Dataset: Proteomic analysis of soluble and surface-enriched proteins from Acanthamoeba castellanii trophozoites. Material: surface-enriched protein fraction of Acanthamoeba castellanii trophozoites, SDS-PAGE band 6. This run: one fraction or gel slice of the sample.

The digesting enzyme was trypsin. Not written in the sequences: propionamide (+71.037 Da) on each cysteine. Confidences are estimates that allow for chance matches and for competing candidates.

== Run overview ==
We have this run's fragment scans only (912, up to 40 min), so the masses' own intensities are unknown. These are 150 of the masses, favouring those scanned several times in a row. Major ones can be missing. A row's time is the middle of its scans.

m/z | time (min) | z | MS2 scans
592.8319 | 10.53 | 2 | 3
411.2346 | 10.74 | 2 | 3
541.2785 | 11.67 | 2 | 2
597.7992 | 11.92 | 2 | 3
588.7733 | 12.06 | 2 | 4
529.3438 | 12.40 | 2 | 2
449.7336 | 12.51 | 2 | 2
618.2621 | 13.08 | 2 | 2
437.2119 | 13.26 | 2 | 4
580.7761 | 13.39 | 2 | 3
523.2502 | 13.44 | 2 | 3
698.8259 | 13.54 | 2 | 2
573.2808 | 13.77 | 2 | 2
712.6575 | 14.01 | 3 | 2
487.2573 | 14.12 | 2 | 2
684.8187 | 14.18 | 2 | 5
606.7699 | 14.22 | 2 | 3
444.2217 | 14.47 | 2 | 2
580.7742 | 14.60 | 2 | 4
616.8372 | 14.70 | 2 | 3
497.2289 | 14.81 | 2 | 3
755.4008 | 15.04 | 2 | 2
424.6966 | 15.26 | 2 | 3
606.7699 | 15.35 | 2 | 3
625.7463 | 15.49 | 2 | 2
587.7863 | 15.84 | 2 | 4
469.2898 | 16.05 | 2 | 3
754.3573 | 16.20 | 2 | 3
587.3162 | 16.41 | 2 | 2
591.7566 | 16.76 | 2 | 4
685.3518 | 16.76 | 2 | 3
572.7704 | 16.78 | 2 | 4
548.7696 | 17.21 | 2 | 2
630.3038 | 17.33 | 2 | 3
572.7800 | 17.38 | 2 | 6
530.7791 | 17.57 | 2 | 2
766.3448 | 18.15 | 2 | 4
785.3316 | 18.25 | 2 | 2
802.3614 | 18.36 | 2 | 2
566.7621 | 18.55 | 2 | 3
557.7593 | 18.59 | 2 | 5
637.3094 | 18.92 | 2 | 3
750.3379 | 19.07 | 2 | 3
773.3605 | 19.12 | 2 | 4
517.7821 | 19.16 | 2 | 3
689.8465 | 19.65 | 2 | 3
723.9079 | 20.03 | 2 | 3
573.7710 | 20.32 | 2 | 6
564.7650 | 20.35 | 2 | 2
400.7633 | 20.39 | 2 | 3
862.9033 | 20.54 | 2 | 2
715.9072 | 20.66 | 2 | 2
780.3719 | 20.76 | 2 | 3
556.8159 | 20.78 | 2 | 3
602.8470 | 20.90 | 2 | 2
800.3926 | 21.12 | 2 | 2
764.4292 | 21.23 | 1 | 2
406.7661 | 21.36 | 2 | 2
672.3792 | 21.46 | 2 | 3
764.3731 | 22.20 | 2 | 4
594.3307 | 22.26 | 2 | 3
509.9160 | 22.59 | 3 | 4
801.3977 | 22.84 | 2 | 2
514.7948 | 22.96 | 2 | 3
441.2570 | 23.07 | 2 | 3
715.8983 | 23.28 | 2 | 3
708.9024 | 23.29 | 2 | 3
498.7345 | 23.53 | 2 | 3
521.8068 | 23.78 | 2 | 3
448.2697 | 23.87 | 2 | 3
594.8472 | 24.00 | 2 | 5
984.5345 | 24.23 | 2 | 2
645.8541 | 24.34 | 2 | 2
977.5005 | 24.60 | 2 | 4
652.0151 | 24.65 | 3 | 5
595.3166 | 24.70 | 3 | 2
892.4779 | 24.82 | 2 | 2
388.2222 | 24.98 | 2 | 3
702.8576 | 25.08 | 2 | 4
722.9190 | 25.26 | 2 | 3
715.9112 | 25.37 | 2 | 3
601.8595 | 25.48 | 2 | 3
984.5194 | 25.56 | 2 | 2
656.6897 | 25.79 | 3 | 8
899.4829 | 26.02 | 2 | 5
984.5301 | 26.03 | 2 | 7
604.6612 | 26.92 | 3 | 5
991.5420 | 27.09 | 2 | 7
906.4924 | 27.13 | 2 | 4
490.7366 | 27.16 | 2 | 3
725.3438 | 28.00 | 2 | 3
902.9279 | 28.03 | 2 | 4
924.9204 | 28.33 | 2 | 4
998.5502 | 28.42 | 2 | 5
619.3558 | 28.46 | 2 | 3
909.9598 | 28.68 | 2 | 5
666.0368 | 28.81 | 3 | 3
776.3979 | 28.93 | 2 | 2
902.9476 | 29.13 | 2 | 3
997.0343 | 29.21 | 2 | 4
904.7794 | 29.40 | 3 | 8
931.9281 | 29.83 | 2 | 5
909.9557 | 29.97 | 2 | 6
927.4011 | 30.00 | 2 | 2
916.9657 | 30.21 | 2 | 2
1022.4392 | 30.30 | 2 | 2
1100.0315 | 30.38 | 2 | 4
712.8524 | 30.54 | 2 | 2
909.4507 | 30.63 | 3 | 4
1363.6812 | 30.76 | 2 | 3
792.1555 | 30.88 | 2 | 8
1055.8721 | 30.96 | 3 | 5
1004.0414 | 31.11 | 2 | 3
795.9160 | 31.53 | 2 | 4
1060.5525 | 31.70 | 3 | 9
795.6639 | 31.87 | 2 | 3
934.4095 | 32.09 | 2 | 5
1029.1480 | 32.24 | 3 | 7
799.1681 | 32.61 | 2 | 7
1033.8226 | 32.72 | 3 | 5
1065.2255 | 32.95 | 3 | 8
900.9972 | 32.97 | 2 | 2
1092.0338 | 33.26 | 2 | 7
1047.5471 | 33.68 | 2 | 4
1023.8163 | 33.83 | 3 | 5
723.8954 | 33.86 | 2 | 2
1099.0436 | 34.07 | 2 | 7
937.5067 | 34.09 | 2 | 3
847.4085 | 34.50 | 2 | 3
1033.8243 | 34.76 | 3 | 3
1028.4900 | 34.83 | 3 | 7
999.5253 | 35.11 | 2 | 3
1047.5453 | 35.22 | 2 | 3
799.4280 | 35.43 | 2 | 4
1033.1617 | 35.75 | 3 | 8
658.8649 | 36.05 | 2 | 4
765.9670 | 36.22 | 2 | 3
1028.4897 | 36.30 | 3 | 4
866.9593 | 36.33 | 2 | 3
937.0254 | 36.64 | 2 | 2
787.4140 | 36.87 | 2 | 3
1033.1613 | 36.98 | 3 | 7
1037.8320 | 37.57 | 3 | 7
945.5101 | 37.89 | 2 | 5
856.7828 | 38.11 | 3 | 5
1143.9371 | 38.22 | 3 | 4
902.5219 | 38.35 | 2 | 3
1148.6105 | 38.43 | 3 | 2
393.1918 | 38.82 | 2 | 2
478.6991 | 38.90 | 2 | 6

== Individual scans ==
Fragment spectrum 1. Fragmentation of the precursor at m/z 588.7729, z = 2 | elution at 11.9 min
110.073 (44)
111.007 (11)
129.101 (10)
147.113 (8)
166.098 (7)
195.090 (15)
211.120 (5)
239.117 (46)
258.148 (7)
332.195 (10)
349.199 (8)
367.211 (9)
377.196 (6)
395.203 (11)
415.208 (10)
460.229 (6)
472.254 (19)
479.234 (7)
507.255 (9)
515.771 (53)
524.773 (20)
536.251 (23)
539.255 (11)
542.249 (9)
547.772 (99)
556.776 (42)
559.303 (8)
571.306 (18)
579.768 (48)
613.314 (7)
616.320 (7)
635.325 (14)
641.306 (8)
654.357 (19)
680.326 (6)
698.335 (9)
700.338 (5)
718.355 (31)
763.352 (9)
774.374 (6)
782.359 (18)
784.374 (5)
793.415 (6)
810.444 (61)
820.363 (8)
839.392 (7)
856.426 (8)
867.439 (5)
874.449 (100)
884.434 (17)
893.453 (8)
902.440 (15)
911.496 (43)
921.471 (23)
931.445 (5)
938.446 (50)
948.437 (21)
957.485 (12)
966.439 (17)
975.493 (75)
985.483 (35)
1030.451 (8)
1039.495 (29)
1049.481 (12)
Likeliest peptide: HTGVM[Oxidation]VGM[Oxidation]GQK (confidence 99%)
Interpreted peaks: 147.113 [y1 +K] | 332.195 [y3 +GQ] | 479.234 [y4 +M[Oxidation]] | 536.251 [y5 +G] | 635.325 [y6 +V] | 782.359 [y7 +M[Oxidation]] | 938.446 [y9 +GV] | 1039.495 [y10 +T] | 239.117 [b2 +HT] | 395.203 [b4 +GV] | 542.249 [b5 +M[Oxidation]] | 641.306 [b6 +V] | 698.335 [b7 +G] | 1030.451 [b10 +M[Oxidation]GQ] | 129.101 [y1-H2O] | 258.148 [y2-NH3] | 472.254 [y5-CH4SO] | 718.355 [y7-CH4SO] | 874.449 [y9-CH4SO] | 975.493 [y10-CH4SO] | 377.196 [b4-H2O] | 680.326 [b7-H2O] | 966.439 [b10-CH4SO] | 211.120 [a2] | 367.211 [a4] | 613.314 [a6] | 556.776 [p-CH4SO^2] | 579.768 [p-H2O^2] | 110.073 [imm. H]

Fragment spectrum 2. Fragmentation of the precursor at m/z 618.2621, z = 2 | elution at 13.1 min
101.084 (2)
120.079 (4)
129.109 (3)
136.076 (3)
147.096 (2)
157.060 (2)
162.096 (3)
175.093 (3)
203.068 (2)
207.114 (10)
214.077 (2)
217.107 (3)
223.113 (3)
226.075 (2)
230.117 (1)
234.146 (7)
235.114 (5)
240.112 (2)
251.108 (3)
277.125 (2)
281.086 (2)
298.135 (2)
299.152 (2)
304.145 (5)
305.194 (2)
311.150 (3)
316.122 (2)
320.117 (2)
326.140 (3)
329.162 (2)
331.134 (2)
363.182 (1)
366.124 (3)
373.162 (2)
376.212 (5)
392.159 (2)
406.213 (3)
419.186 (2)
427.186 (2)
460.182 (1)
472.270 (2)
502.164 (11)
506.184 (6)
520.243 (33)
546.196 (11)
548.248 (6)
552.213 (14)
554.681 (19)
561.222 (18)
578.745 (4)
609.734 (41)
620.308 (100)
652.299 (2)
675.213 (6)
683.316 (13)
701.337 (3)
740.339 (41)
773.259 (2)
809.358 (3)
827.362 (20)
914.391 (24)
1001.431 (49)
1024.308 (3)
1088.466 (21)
Likeliest peptide: FSSSSGYGGGSSR (confidence 99%)
Interpreted peaks: 406.213 [y4] | 520.243 [y6 +GG] | 683.316 [y7 +Y] | 740.339 [y8 +G] | 827.362 [y9 +S] | 914.391 [y10 +S] | 1001.431 [y11 +S] | 1088.466 [y12 +S] | 235.114 [b2 +FS] | 809.358 [y9-H2O] | 217.107 [b2-H2O] | 207.114 [a2] | 609.734 [p-NH3^2] | 120.079 [imm. F] | 136.076 [imm. Y]

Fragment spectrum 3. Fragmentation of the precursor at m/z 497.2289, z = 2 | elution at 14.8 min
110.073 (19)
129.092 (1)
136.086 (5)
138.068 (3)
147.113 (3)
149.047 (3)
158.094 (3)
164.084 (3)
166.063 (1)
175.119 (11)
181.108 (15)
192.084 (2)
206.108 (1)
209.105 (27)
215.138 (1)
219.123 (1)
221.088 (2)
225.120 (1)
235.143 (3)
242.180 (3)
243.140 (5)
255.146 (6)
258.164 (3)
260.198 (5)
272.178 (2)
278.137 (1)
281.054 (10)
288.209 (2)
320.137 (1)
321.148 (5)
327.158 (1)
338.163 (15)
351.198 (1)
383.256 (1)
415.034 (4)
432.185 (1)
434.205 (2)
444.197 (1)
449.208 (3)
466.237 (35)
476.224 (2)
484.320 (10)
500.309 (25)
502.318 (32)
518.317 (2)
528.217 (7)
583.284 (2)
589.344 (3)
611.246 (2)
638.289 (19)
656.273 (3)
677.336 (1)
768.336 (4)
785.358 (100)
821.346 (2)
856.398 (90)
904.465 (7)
Likeliest peptide: HAFGDQYR (confidence 99%)
Interpreted peaks: 175.119 [y1 +R] | 466.237 [y3 +QY] | 638.289 [y5 +GD] | 785.358 [y6 +F] | 856.398 [y7 +A] | 209.105 [b2 +HA] | 528.217 [b5 +FGD] | 656.273 [b6 +Q] | 158.094 [y1-NH3] | 321.148 [y2-NH3] | 449.208 [y3-NH3] | 768.336 [y6-NH3] | 338.163 [b3-H2O] | 320.137 [b6-NH3^2] | 181.108 [a2] | 110.073 [imm. H]

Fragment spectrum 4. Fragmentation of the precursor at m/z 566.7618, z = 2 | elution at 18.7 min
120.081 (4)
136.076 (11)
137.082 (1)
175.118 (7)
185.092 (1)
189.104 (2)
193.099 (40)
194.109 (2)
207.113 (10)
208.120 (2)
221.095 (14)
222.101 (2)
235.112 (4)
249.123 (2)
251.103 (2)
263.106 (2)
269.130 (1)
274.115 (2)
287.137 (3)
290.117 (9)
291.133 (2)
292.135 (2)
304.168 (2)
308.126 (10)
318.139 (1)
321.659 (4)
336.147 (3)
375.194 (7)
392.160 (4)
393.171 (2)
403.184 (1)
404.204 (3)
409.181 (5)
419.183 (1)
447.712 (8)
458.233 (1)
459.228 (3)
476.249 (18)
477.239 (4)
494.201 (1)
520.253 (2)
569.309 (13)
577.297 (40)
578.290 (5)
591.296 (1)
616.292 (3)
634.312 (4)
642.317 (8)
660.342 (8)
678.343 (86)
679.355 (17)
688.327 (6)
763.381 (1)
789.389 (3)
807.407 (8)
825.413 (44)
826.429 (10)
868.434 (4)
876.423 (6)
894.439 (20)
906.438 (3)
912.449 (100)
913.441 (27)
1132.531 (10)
Likeliest peptide: GYSFTTTAER (confidence 99%)
Interpreted peaks: 175.118 [y1 +R] | 304.168 [y2 +E] | 375.194 [y3 +A] | 476.249 [y4 +T] | 577.297 [y5 +T] | 678.343 [y6 +T] | 825.413 [y7 +F] | 912.449 [y8 +S] | 221.095 [b2 +GY] | 308.126 [b3 +S] | 287.137 [y2-NH3] | 458.233 [y4-H2O] | 459.228 [y4-NH3] | 660.342 [y6-H2O] | 807.407 [y7-H2O] | 404.204 [y7-H2O^2] | 894.439 [y8-H2O] | 447.712 [y8-H2O^2] | 290.117 [b3-H2O] | 193.099 [a2] | 1132.531 [p] | 207.113 [internal-SF-CO] | 235.112 [internal-SF] | 249.123 [internal-FT] | 251.103 [internal-YS] | 403.184 [internal-TTAE] | 120.081 [imm. F] | 136.076 [imm. Y] | 137.082 [imm. Y+i] | 208.120 [internal-SF-CO+i] | 222.101 [b2+i] | 578.290 [y5+i] | 679.355 [y6+i] | 826.429 [y7+i] | 913.441 [y8+i]

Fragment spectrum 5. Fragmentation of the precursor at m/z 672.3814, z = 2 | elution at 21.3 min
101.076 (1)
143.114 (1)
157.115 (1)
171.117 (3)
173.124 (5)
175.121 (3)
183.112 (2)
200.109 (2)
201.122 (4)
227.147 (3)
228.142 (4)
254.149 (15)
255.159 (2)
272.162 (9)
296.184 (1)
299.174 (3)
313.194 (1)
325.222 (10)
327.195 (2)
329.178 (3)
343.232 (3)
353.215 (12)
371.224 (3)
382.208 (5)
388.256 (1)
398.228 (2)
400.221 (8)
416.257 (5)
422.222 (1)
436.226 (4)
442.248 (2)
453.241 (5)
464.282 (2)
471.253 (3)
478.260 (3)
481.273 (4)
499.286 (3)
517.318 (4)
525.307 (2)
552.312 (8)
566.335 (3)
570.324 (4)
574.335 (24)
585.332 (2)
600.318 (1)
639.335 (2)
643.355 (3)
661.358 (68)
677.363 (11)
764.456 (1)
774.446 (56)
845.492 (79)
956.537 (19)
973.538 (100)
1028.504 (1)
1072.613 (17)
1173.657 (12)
Likeliest peptide: VATVQALSGTGALR (confidence 50%); or VATVQAISGTGALR (confidence 50%)
Interpreted peaks for the first candidate: 175.121 [y1 +R] | 416.257 [y4 +GAL] | 517.318 [y5 +T] | 574.335 [y6 +G] | 661.358 [y7 +S] | 774.446 [y8 +L] | 845.492 [y9 +A] | 973.538 [y10 +Q] | 1072.613 [y11 +V] | 1173.657 [y12 +T] | 171.117 [b2 +VA] | 272.162 [b3 +T] | 371.224 [b4 +V] | 499.286 [b5 +Q] | 570.324 [b6 +A] | 643.355 [y7-H2O] | 956.537 [y10-NH3] | 478.260 [y10-H2O^2] | 254.149 [b3-H2O] | 353.215 [b4-H2O] | 481.273 [b5-H2O] | 552.312 [b6-H2O] | 143.114 [a2] | 343.232 [a4] | 173.124 [internal-TV-CO] | 183.112 [internal-TV-H2O] | 201.122 [internal-TV] | 299.174 [internal-VQA] | 329.178 [internal-TVQ] | 400.221 [internal-ATVQ]

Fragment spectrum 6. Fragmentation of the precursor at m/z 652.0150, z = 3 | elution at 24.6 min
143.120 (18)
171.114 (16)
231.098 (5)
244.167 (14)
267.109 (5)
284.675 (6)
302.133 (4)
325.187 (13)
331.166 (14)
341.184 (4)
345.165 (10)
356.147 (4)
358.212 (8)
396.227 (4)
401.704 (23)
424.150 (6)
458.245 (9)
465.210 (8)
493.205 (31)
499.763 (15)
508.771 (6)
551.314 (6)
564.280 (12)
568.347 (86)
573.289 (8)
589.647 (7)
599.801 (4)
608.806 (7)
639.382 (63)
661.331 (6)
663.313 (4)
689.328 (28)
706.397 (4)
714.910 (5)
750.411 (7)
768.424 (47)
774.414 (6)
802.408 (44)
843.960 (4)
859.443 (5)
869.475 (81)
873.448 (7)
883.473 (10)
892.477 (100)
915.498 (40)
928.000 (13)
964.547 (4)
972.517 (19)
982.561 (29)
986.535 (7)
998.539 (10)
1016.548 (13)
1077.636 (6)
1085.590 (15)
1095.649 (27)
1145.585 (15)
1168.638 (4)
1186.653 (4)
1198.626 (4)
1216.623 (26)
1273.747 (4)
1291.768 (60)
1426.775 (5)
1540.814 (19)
Likeliest peptide: VAPEEHPVLLTEAPLNPK (confidence 99%)
Interpreted peaks: 244.167 [y2 +PK] | 358.212 [y3 +N] | 568.347 [y5 +PL] | 284.675 [y5^2] | 639.382 [y6 +A] | 768.424 [y7 +E] | 869.475 [y8 +T] | 982.561 [y9 +L] | 1095.649 [y10 +L] | 1291.768 [y12 +PV] | 714.910 [y13^2 +H] | 843.960 [y15^2 +EE] | 892.477 [y16^2 +P] | 928.000 [y17^2 +A] | 171.114 [b2 +VA] | 663.313 [b6] | 859.443 [b8 +PV] | 972.517 [b9 +L] | 1085.590 [b10 +L] | 1186.653 [b11 +T] | 341.184 [y3-NH3] | 551.314 [y5-NH3] | 750.411 [y7-H2O] | 964.547 [y9-H2O] | 1077.636 [y10-H2O] | 1273.747 [y12-H2O] | 706.397 [y13-NH3^2] | 1540.814 [y14-NH3] | 883.473 [y16-H2O^2] | 1168.638 [b11-H2O] | 143.120 [a2] | 231.098 [internal-TE] | 267.109 [internal-EH] | 302.133 [internal-TEA] | 325.187 [internal-PLN] | 356.147 [internal-PEE] | 396.227 [internal-APLN] | 493.205 [internal-PEEH] | 689.328 [internal-PEEHPV]

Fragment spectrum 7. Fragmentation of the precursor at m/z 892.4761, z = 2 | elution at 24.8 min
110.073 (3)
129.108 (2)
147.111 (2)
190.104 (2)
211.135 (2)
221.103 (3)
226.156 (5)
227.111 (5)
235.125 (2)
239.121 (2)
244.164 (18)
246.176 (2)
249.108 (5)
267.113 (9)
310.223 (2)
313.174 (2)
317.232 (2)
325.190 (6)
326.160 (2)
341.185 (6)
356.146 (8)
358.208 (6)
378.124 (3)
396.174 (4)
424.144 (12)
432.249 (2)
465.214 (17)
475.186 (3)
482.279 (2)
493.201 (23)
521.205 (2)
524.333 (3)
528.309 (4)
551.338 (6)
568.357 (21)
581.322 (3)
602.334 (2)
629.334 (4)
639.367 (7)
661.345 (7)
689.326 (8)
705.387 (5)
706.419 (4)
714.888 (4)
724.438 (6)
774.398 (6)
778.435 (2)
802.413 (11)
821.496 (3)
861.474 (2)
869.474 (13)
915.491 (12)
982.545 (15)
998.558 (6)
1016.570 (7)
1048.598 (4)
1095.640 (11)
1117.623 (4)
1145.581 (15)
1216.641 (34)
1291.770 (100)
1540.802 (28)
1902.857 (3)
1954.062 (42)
Against scan 6, the neutral mass is about 170.09 Da lighter. Shared peaks include scan 6's y2, y3, y5, y6, y8, y9, y10 and y12. Shifted by that mass: that scan's b9 to 802.413 (b7 here), b10 to 915.491 (b8 here), b11 to 1016.570 (b9 here).
Likeliest peptide: PEEHPVLLTEAPLNPK (confidence 85%); or PEEHPVILTEAPLNPK (confidence 10%)
Interpreted peaks for the first candidate: 147.111 [y1 +K] | 244.164 [y2 +P] | 358.208 [y3 +N] | 568.357 [y5 +PL] | 639.367 [y6 +A] | 869.474 [y8 +TE] | 982.545 [y9 +L] | 1095.640 [y10 +L] | 1291.770 [y12 +PV] | 714.888 [y13^2 +H] | 227.111 [b2 +PE] | 356.146 [b3 +E] | 493.201 [b4 +H] | 689.326 [b6 +PV] | 802.413 [b7 +L] | 915.491 [b8 +L] | 1016.570 [b9 +T] | 1145.581 [b10 +E] | 1216.641 [b11 +A] | 1540.802 [b14 +PLN] | 226.156 [y2-H2O] | 341.185 [y3-NH3] | 551.338 [y5-NH3] | 706.419 [y13-NH3^2] | 475.186 [b4-H2O] | 998.558 [b9-H2O] | 465.214 [a4] | 267.113 [internal-EH] | 325.190 [internal-PLN] | 110.073 [imm. H]

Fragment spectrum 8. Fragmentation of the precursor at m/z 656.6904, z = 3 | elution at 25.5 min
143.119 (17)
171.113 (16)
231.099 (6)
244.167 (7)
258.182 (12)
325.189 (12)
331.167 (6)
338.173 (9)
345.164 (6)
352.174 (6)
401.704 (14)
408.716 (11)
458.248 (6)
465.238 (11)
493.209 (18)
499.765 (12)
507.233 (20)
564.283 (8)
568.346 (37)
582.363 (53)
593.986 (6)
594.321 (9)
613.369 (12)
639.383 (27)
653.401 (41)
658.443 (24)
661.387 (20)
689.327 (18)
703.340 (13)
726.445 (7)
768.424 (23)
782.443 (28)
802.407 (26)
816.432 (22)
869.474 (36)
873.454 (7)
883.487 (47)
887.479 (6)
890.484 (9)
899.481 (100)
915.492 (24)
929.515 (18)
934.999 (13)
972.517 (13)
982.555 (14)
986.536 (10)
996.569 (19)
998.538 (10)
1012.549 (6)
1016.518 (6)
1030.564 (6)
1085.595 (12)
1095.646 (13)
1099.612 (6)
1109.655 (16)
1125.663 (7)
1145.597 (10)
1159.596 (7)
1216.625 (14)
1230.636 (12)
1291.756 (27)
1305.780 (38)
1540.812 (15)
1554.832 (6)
Likeliest peptide: VAPEEHPILLTEAPLNPK (confidence 99%)
Interpreted peaks: 244.167 [y2 +PK] | 568.346 [y5 +PLN] | 639.383 [y6 +A] | 768.424 [y7 +E] | 869.474 [y8 +T] | 982.555 [y9 +L] | 1095.646 [y10 +L] | 1305.780 [y12 +PI] | 653.401 [y12^2] | 899.481 [y16^2] | 934.999 [y17^2 +A] | 171.113 [b2 +VA] | 873.454 [b8] | 986.536 [b9 +L] | 1099.612 [b10 +L] | 1554.832 [y14-NH3] | 890.484 [y16-H2O^2] | 143.119 [a2] | 325.189 [internal-PLN] | 493.209 [internal-PEEH] | 703.340 [internal-PEEHPI]

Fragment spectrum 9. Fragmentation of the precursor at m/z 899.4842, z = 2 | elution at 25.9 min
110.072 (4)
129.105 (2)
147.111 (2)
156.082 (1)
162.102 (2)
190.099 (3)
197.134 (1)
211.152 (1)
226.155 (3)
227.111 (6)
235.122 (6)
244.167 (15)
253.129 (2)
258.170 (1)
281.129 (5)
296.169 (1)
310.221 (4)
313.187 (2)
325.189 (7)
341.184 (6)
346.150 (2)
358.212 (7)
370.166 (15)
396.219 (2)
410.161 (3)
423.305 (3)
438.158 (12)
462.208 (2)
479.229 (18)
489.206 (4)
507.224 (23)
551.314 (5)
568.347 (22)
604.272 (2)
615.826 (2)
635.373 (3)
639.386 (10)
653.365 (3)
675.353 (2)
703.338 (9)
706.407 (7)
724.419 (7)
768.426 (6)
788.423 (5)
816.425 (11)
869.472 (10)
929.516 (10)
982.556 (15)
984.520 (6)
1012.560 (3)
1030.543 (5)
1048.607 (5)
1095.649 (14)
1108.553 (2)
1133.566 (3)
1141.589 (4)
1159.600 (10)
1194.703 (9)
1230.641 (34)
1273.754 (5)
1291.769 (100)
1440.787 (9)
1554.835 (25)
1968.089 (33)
Relative to scan 8, this peptide measures about 170.10 Da lighter. The peaks in common include scan 8's y2, y5, y6, y7, y8, y9 and y10. Shifted by that mass: that scan's b9 to 816.425 (b7 here), b10 to 929.516 (b8 here).
Likeliest peptide: PEEHPILLTEAPLNPK (confidence 99%)
Interpreted peaks: 147.111 [y1 +K] | 244.167 [y2 +P] | 358.212 [y3 +N] | 568.347 [y5 +PL] | 639.386 [y6 +A] | 768.426 [y7 +E] | 869.472 [y8 +T] | 982.556 [y9 +L] | 1095.649 [y10 +L] | 703.338 [b6] | 816.425 [b7 +L] | 929.516 [b8 +L] | 1030.543 [b9 +T] | 1159.600 [b10 +E] | 1230.641 [b11 +A] | 615.826 [b11^2] | 1440.787 [b13 +PL] | 1554.835 [b14 +N] | 129.105 [y1-H2O] | 226.155 [y2-H2O] | 341.184 [y3-NH3] | 551.314 [y5-NH3] | 1012.560 [b9-H2O] | 1141.589 [b10-H2O] | 675.353 [a6] | 788.423 [a7] | 235.122 [internal-HP] | 325.189 [internal-PLN] | 396.219 [internal-APLN] | 110.072 [imm. H]

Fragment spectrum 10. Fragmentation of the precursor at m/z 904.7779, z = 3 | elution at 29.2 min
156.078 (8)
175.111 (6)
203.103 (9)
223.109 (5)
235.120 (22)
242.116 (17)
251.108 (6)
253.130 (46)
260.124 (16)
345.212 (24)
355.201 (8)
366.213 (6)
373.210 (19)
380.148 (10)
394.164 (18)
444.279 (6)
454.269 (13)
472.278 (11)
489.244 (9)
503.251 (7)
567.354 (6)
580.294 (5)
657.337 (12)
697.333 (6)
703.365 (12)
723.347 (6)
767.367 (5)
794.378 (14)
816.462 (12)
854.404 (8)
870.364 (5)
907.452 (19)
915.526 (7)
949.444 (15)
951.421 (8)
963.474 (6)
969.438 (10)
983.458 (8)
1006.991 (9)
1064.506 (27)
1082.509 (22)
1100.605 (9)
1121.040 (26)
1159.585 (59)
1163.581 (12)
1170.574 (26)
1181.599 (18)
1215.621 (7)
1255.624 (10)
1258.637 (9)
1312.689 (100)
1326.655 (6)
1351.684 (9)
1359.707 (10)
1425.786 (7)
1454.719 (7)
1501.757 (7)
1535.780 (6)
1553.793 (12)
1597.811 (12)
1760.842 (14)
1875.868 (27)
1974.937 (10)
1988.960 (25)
Likeliest peptide: TTGIVLDSGDGVTHTVPIYEGYALPH (confidence 99%)
Interpreted peaks: 156.078 [y1 +H] | 253.130 [y2 +P] | 366.213 [y3 +L] | 657.337 [y6 +GYA] | 949.444 [y8 +YE] | 1159.585 [y10 +PI] | 580.294 [y10^2] | 1258.637 [y11 +V] | 1359.707 [y12 +T] | 1597.811 [y14 +TH] | 963.474 [y18^2] | 1006.991 [y19^2 +S] | 1064.506 [y20^2 +D] | 1121.040 [y21^2 +L] | 1170.574 [y22^2 +V] | 1255.624 [y24^2 +GI] | 203.103 [b2 +TT] | 260.124 [b3 +G] | 373.210 [b4 +I] | 472.278 [b5 +V] | 1454.719 [b15] | 1553.793 [b16 +V] | 235.120 [y2-H2O] | 242.116 [b3-H2O] | 355.201 [b4-H2O] | 454.269 [b5-H2O] | 567.354 [b6-H2O] | 1535.780 [b16-H2O] | 175.111 [a2] | 345.212 [a4] | 444.279 [a5] | 503.251 [internal-PIYE] | 723.347 [internal-PIYEGY]

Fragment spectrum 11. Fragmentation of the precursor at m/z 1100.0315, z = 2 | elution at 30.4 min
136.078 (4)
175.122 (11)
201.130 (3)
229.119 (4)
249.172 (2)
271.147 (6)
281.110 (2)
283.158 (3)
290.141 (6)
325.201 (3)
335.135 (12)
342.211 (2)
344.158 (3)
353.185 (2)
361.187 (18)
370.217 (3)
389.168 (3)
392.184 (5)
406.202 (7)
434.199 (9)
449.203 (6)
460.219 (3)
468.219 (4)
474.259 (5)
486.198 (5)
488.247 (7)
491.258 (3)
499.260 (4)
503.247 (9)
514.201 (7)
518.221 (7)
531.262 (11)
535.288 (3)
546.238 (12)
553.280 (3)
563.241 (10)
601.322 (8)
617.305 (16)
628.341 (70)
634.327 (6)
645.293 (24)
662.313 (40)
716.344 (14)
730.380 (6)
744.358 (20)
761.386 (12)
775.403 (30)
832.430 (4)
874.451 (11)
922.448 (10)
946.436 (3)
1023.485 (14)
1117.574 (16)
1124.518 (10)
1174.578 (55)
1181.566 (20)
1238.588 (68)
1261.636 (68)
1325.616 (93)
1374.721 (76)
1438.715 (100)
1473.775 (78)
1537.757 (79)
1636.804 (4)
Likeliest peptide: DLYGNVVLSGGTTM[Oxidation]FPGIADR (confidence 99%)
Interpreted peaks: 175.122 [y1 +R] | 290.141 [y2 +D] | 361.187 [y3 +A] | 474.259 [y4 +I] | 628.341 [y6 +PG] | 775.403 [y7 +F] | 922.448 [y8 +M[Oxidation]] | 1023.485 [y9 +T] | 1124.518 [y10 +T] | 1181.566 [y11 +G] | 1238.588 [y12 +G] | 1325.616 [y13 +S] | 1438.715 [y14 +L] | 1537.757 [y15 +V] | 1636.804 [y16 +V] | 229.119 [b2 +DL] | 392.184 [b3 +Y] | 449.203 [b4 +G] | 563.241 [b5 +N] | 662.313 [b6 +V] | 761.386 [b7 +V] | 874.451 [b8 +L] | 344.158 [y3-NH3] | 1117.574 [y11-CH4SO] | 1174.578 [y12-CH4SO] | 1473.775 [y15-CH4SO] | 546.238 [b5-NH3] | 645.293 [b6-NH3] | 744.358 [b7-NH3] | 201.130 [a2] | 634.327 [a6] | 335.135 [internal-YGN] | 434.199 [internal-YGNV] | 136.078 [imm. Y]

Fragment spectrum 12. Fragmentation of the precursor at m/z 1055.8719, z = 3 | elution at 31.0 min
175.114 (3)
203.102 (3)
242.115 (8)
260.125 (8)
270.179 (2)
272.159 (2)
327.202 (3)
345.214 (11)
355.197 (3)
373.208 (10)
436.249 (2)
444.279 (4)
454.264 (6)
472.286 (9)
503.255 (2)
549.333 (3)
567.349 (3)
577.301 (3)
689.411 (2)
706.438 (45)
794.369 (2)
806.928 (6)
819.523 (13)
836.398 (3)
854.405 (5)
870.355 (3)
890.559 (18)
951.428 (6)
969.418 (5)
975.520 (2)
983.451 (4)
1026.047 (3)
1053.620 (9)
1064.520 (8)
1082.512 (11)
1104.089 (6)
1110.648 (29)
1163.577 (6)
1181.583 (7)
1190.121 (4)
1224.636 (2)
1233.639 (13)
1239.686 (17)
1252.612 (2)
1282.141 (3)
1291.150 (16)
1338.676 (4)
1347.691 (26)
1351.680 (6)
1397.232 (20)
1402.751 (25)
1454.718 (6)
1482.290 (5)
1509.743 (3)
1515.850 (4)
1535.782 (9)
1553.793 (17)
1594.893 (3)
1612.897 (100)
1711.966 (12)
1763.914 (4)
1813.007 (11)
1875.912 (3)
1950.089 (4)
Relative to scan 10, this peptide measures about 453.28 Da heavier. Recurring here: scan 10's b2, b3, b4, b5, b15 and b16. Moved by the same mass, divided by the ion's charge: that scan's y8 to 1402.751 (y12 here), y10 to 1612.897 (y14 here), y10^2 to 806.928 (y14^2 here), y12 to 1813.007 (y16 here), y18^2 to 1190.121 (y22^2 here).
Likeliest peptide: TTGIVLDSGDGVTHTVPIYEGYALPHAILR (confidence 99%)
Interpreted peaks: 175.114 [y1 +R] | 706.438 [y6] | 819.523 [y7 +L] | 890.559 [y8 +A] | 1053.620 [y9 +Y] | 1110.648 [y10 +G] | 1239.686 [y11 +E] | 1402.751 [y12 +Y] | 1515.850 [y13 +I] | 1612.897 [y14 +P] | 806.928 [y14^2] | 1711.966 [y15 +V] | 1813.007 [y16 +T] | 1950.089 [y17 +H] | 975.520 [y17^2] | 1026.047 [y18^2 +T] | 1104.089 [y20^2 +GV] | 1190.121 [y22^2 +GD] | 1233.639 [y23^2 +S] | 1291.150 [y24^2 +D] | 1397.232 [y26^2 +VL] | 1482.290 [y28^2 +GI] | 203.102 [b2 +TT] | 260.125 [b3 +G] | 373.208 [b4 +I] | 472.286 [b5 +V] | 1454.718 [b15] | 1553.793 [b16 +V] | 1763.914 [b18 +PI] | 1347.691 [b26^2] | 689.411 [y6-NH3] | 345.214 [y6-NH3^2] | 1594.893 [y14-H2O] | 1181.583 [y22-NH3^2] | 1224.636 [y23-H2O^2] | 1282.141 [y24-H2O^2] | 242.115 [b3-H2O] | 355.197 [b4-H2O] | 454.264 [b5-H2O] | 567.349 [b6-H2O] | 1535.782 [b16-H2O] | 1338.676 [b26-H2O^2] | 444.279 [a5] | 270.179 [internal-GIV] | 272.159 [internal-TGI] | 503.255 [internal-PIYE]

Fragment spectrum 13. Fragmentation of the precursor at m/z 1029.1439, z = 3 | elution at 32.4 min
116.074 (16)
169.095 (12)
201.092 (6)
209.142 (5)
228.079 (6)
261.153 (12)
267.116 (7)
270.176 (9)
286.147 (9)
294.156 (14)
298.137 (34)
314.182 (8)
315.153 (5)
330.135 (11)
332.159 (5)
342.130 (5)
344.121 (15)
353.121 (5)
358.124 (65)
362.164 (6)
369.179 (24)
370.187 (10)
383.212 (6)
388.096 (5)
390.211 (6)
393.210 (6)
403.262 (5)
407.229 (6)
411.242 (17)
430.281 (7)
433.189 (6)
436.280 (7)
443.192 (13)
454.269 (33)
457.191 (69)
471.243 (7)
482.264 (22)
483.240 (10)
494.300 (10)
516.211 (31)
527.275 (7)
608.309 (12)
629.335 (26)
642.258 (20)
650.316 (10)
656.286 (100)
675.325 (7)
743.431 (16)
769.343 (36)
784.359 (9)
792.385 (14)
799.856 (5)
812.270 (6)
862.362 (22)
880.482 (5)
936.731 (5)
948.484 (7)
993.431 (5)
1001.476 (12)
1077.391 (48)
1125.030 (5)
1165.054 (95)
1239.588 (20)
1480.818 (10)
Likeliest peptide: APEALFQPSFLGMESAGIHETTYNSIM[Oxidation]K (confidence 90%)
Interpreted peaks: 294.156 [y2 +M[Oxidation]K] | 407.229 [y3 +I] | 608.309 [y5 +NS] | 1239.588 [y10] | 784.359 [y14^2] | 1165.054 [y21^2] | 169.095 [b2 +AP] | 298.137 [b3 +E] | 369.179 [b4 +A] | 482.264 [b5 +L] | 629.335 [b6 +F] | 390.211 [y3-NH3] | 454.269 [a5] | 332.159 [internal-PSF] | 370.187 [b4+i]

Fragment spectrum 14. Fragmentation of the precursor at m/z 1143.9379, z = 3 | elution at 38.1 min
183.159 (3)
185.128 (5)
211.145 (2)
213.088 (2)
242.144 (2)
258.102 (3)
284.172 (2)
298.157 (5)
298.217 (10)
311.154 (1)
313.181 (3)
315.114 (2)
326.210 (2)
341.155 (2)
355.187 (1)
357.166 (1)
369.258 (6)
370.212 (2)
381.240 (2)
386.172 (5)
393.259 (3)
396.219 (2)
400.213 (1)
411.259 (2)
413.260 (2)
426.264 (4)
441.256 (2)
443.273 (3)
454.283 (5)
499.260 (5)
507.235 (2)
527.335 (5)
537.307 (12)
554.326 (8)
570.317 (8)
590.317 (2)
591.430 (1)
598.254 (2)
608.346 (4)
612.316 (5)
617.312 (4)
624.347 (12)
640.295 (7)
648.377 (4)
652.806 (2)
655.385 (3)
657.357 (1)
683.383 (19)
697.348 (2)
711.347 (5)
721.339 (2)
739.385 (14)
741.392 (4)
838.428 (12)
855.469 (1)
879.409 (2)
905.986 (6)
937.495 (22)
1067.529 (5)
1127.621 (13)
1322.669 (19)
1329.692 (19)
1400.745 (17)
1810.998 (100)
Likeliest peptide: AILAGQEPDPTTGAVVVPISLATTFLQDSPGVHK (confidence 90%)
Interpreted peaks: 284.172 [y2 +HK] | 537.307 [y5 +PGV] | 624.347 [y6 +S] | 739.385 [y7 +D] | 1127.621 [y10 +FLQ] | 1329.692 [y12 +TT] | 1400.745 [y13 +A] | 1810.998 [y17] | 905.986 [y17^2] | 185.128 [b2 +AI] | 298.217 [b3 +L] | 369.258 [b4 +A] | 426.264 [b5 +G] | 554.326 [b6 +Q] | 683.383 [b7 +E] | 1322.669 [b14] | 721.339 [y7-H2O] | 655.385 [a7] | 211.145 [internal-PI] | 213.088 [internal-PD] | 370.212 [internal-LAGQ] | 386.172 [internal-AGQE] | 411.259 [internal-PISL]

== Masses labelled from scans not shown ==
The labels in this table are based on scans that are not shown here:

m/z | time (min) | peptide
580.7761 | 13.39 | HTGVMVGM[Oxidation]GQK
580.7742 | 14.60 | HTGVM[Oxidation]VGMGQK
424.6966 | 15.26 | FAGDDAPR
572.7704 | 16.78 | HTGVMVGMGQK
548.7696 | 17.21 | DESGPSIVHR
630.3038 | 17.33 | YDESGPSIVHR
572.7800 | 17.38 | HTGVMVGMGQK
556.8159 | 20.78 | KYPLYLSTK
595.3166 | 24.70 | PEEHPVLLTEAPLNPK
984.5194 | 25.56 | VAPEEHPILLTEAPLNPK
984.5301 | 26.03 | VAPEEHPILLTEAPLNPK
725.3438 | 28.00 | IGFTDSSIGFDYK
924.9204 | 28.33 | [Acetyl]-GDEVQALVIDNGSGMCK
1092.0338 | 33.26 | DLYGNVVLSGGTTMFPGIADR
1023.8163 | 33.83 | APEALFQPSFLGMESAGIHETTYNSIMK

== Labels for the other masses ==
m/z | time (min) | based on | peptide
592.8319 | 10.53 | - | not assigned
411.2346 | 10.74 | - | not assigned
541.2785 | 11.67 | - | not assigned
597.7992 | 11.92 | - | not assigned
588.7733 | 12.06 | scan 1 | HTGVM[Oxidation]VGM[Oxidation]GQK
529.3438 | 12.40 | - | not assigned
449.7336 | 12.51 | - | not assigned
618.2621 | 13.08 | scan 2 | FSSSSGYGGGSSR
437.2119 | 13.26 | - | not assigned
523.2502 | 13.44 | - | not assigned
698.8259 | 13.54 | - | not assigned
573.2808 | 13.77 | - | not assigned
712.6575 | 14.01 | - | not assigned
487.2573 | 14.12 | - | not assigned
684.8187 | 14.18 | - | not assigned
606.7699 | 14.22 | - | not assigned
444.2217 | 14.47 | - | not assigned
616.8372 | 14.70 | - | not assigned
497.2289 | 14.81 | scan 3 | HAFGDQYR
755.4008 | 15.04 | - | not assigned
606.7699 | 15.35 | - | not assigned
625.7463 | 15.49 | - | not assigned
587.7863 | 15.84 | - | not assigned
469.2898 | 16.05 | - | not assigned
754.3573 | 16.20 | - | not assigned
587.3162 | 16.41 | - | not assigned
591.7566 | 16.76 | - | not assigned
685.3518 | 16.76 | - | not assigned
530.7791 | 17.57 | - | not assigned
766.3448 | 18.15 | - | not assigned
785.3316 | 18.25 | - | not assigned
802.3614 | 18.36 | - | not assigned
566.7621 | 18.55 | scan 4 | GYSFTTTAER
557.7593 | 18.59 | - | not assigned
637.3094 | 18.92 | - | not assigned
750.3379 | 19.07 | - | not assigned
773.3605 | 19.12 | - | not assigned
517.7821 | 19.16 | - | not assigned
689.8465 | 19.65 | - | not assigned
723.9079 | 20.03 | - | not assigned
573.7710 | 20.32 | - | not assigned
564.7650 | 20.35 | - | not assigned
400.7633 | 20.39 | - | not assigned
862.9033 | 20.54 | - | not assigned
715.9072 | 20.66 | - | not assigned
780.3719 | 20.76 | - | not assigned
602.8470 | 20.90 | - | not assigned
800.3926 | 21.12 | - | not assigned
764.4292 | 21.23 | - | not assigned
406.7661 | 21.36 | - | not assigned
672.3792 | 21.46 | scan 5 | VATVQALSGTGALR (I or L uncertain)
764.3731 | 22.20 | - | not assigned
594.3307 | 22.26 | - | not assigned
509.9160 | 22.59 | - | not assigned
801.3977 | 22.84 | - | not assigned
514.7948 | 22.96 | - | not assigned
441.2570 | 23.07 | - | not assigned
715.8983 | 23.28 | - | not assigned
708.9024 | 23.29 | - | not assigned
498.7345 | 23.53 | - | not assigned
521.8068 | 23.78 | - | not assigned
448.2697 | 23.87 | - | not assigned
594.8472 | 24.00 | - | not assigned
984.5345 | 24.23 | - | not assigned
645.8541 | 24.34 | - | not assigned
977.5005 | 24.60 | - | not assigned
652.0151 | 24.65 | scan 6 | VAPEEHPVLLTEAPLNPK
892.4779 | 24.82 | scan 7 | PEEHPVLLTEAPLNPK
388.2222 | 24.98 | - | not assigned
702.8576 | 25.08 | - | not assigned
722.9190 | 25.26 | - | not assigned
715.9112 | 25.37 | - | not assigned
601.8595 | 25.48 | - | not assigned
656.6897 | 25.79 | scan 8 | VAPEEHPILLTEAPLNPK
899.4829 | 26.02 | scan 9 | PEEHPILLTEAPLNPK
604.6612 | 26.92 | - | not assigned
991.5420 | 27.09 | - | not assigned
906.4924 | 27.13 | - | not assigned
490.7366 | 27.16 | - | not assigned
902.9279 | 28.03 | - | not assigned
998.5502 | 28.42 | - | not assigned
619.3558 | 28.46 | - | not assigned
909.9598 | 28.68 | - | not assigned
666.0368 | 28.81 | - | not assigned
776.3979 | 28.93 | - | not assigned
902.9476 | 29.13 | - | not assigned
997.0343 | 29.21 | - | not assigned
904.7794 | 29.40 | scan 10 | TTGIVLDSGDGVTHTVPIYEGYALPH
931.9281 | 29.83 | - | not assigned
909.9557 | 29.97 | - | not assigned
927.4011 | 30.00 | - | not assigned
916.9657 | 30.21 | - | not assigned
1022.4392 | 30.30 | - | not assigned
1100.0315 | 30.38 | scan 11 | DLYGNVVLSGGTTM[Oxidation]FPGIADR
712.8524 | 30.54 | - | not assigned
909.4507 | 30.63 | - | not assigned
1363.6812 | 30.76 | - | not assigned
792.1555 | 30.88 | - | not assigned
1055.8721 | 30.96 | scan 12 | TTGIVLDSGDGVTHTVPIYEGYALPHAILR
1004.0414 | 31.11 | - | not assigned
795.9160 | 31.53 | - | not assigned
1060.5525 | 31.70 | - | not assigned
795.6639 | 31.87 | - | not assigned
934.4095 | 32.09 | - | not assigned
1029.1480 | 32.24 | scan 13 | APEALFQPSFLGMESAGIHETTYNSIM[Oxidation]K
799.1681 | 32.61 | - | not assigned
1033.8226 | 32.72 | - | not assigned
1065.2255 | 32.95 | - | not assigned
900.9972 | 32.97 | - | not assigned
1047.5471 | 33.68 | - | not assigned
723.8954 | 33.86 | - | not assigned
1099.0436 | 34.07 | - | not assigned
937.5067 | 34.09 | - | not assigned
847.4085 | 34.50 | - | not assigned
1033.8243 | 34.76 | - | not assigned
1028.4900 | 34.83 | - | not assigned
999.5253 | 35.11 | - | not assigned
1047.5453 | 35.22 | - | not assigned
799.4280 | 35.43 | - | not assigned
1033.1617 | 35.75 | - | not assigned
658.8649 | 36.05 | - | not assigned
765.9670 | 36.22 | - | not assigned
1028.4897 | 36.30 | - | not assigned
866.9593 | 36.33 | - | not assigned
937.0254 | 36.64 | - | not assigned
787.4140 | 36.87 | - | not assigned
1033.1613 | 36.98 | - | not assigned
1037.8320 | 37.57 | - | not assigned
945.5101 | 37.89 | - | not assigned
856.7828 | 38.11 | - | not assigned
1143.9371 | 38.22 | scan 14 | AILAGQEPDPTTGAVVVPISLATTFLQDSPGVHK
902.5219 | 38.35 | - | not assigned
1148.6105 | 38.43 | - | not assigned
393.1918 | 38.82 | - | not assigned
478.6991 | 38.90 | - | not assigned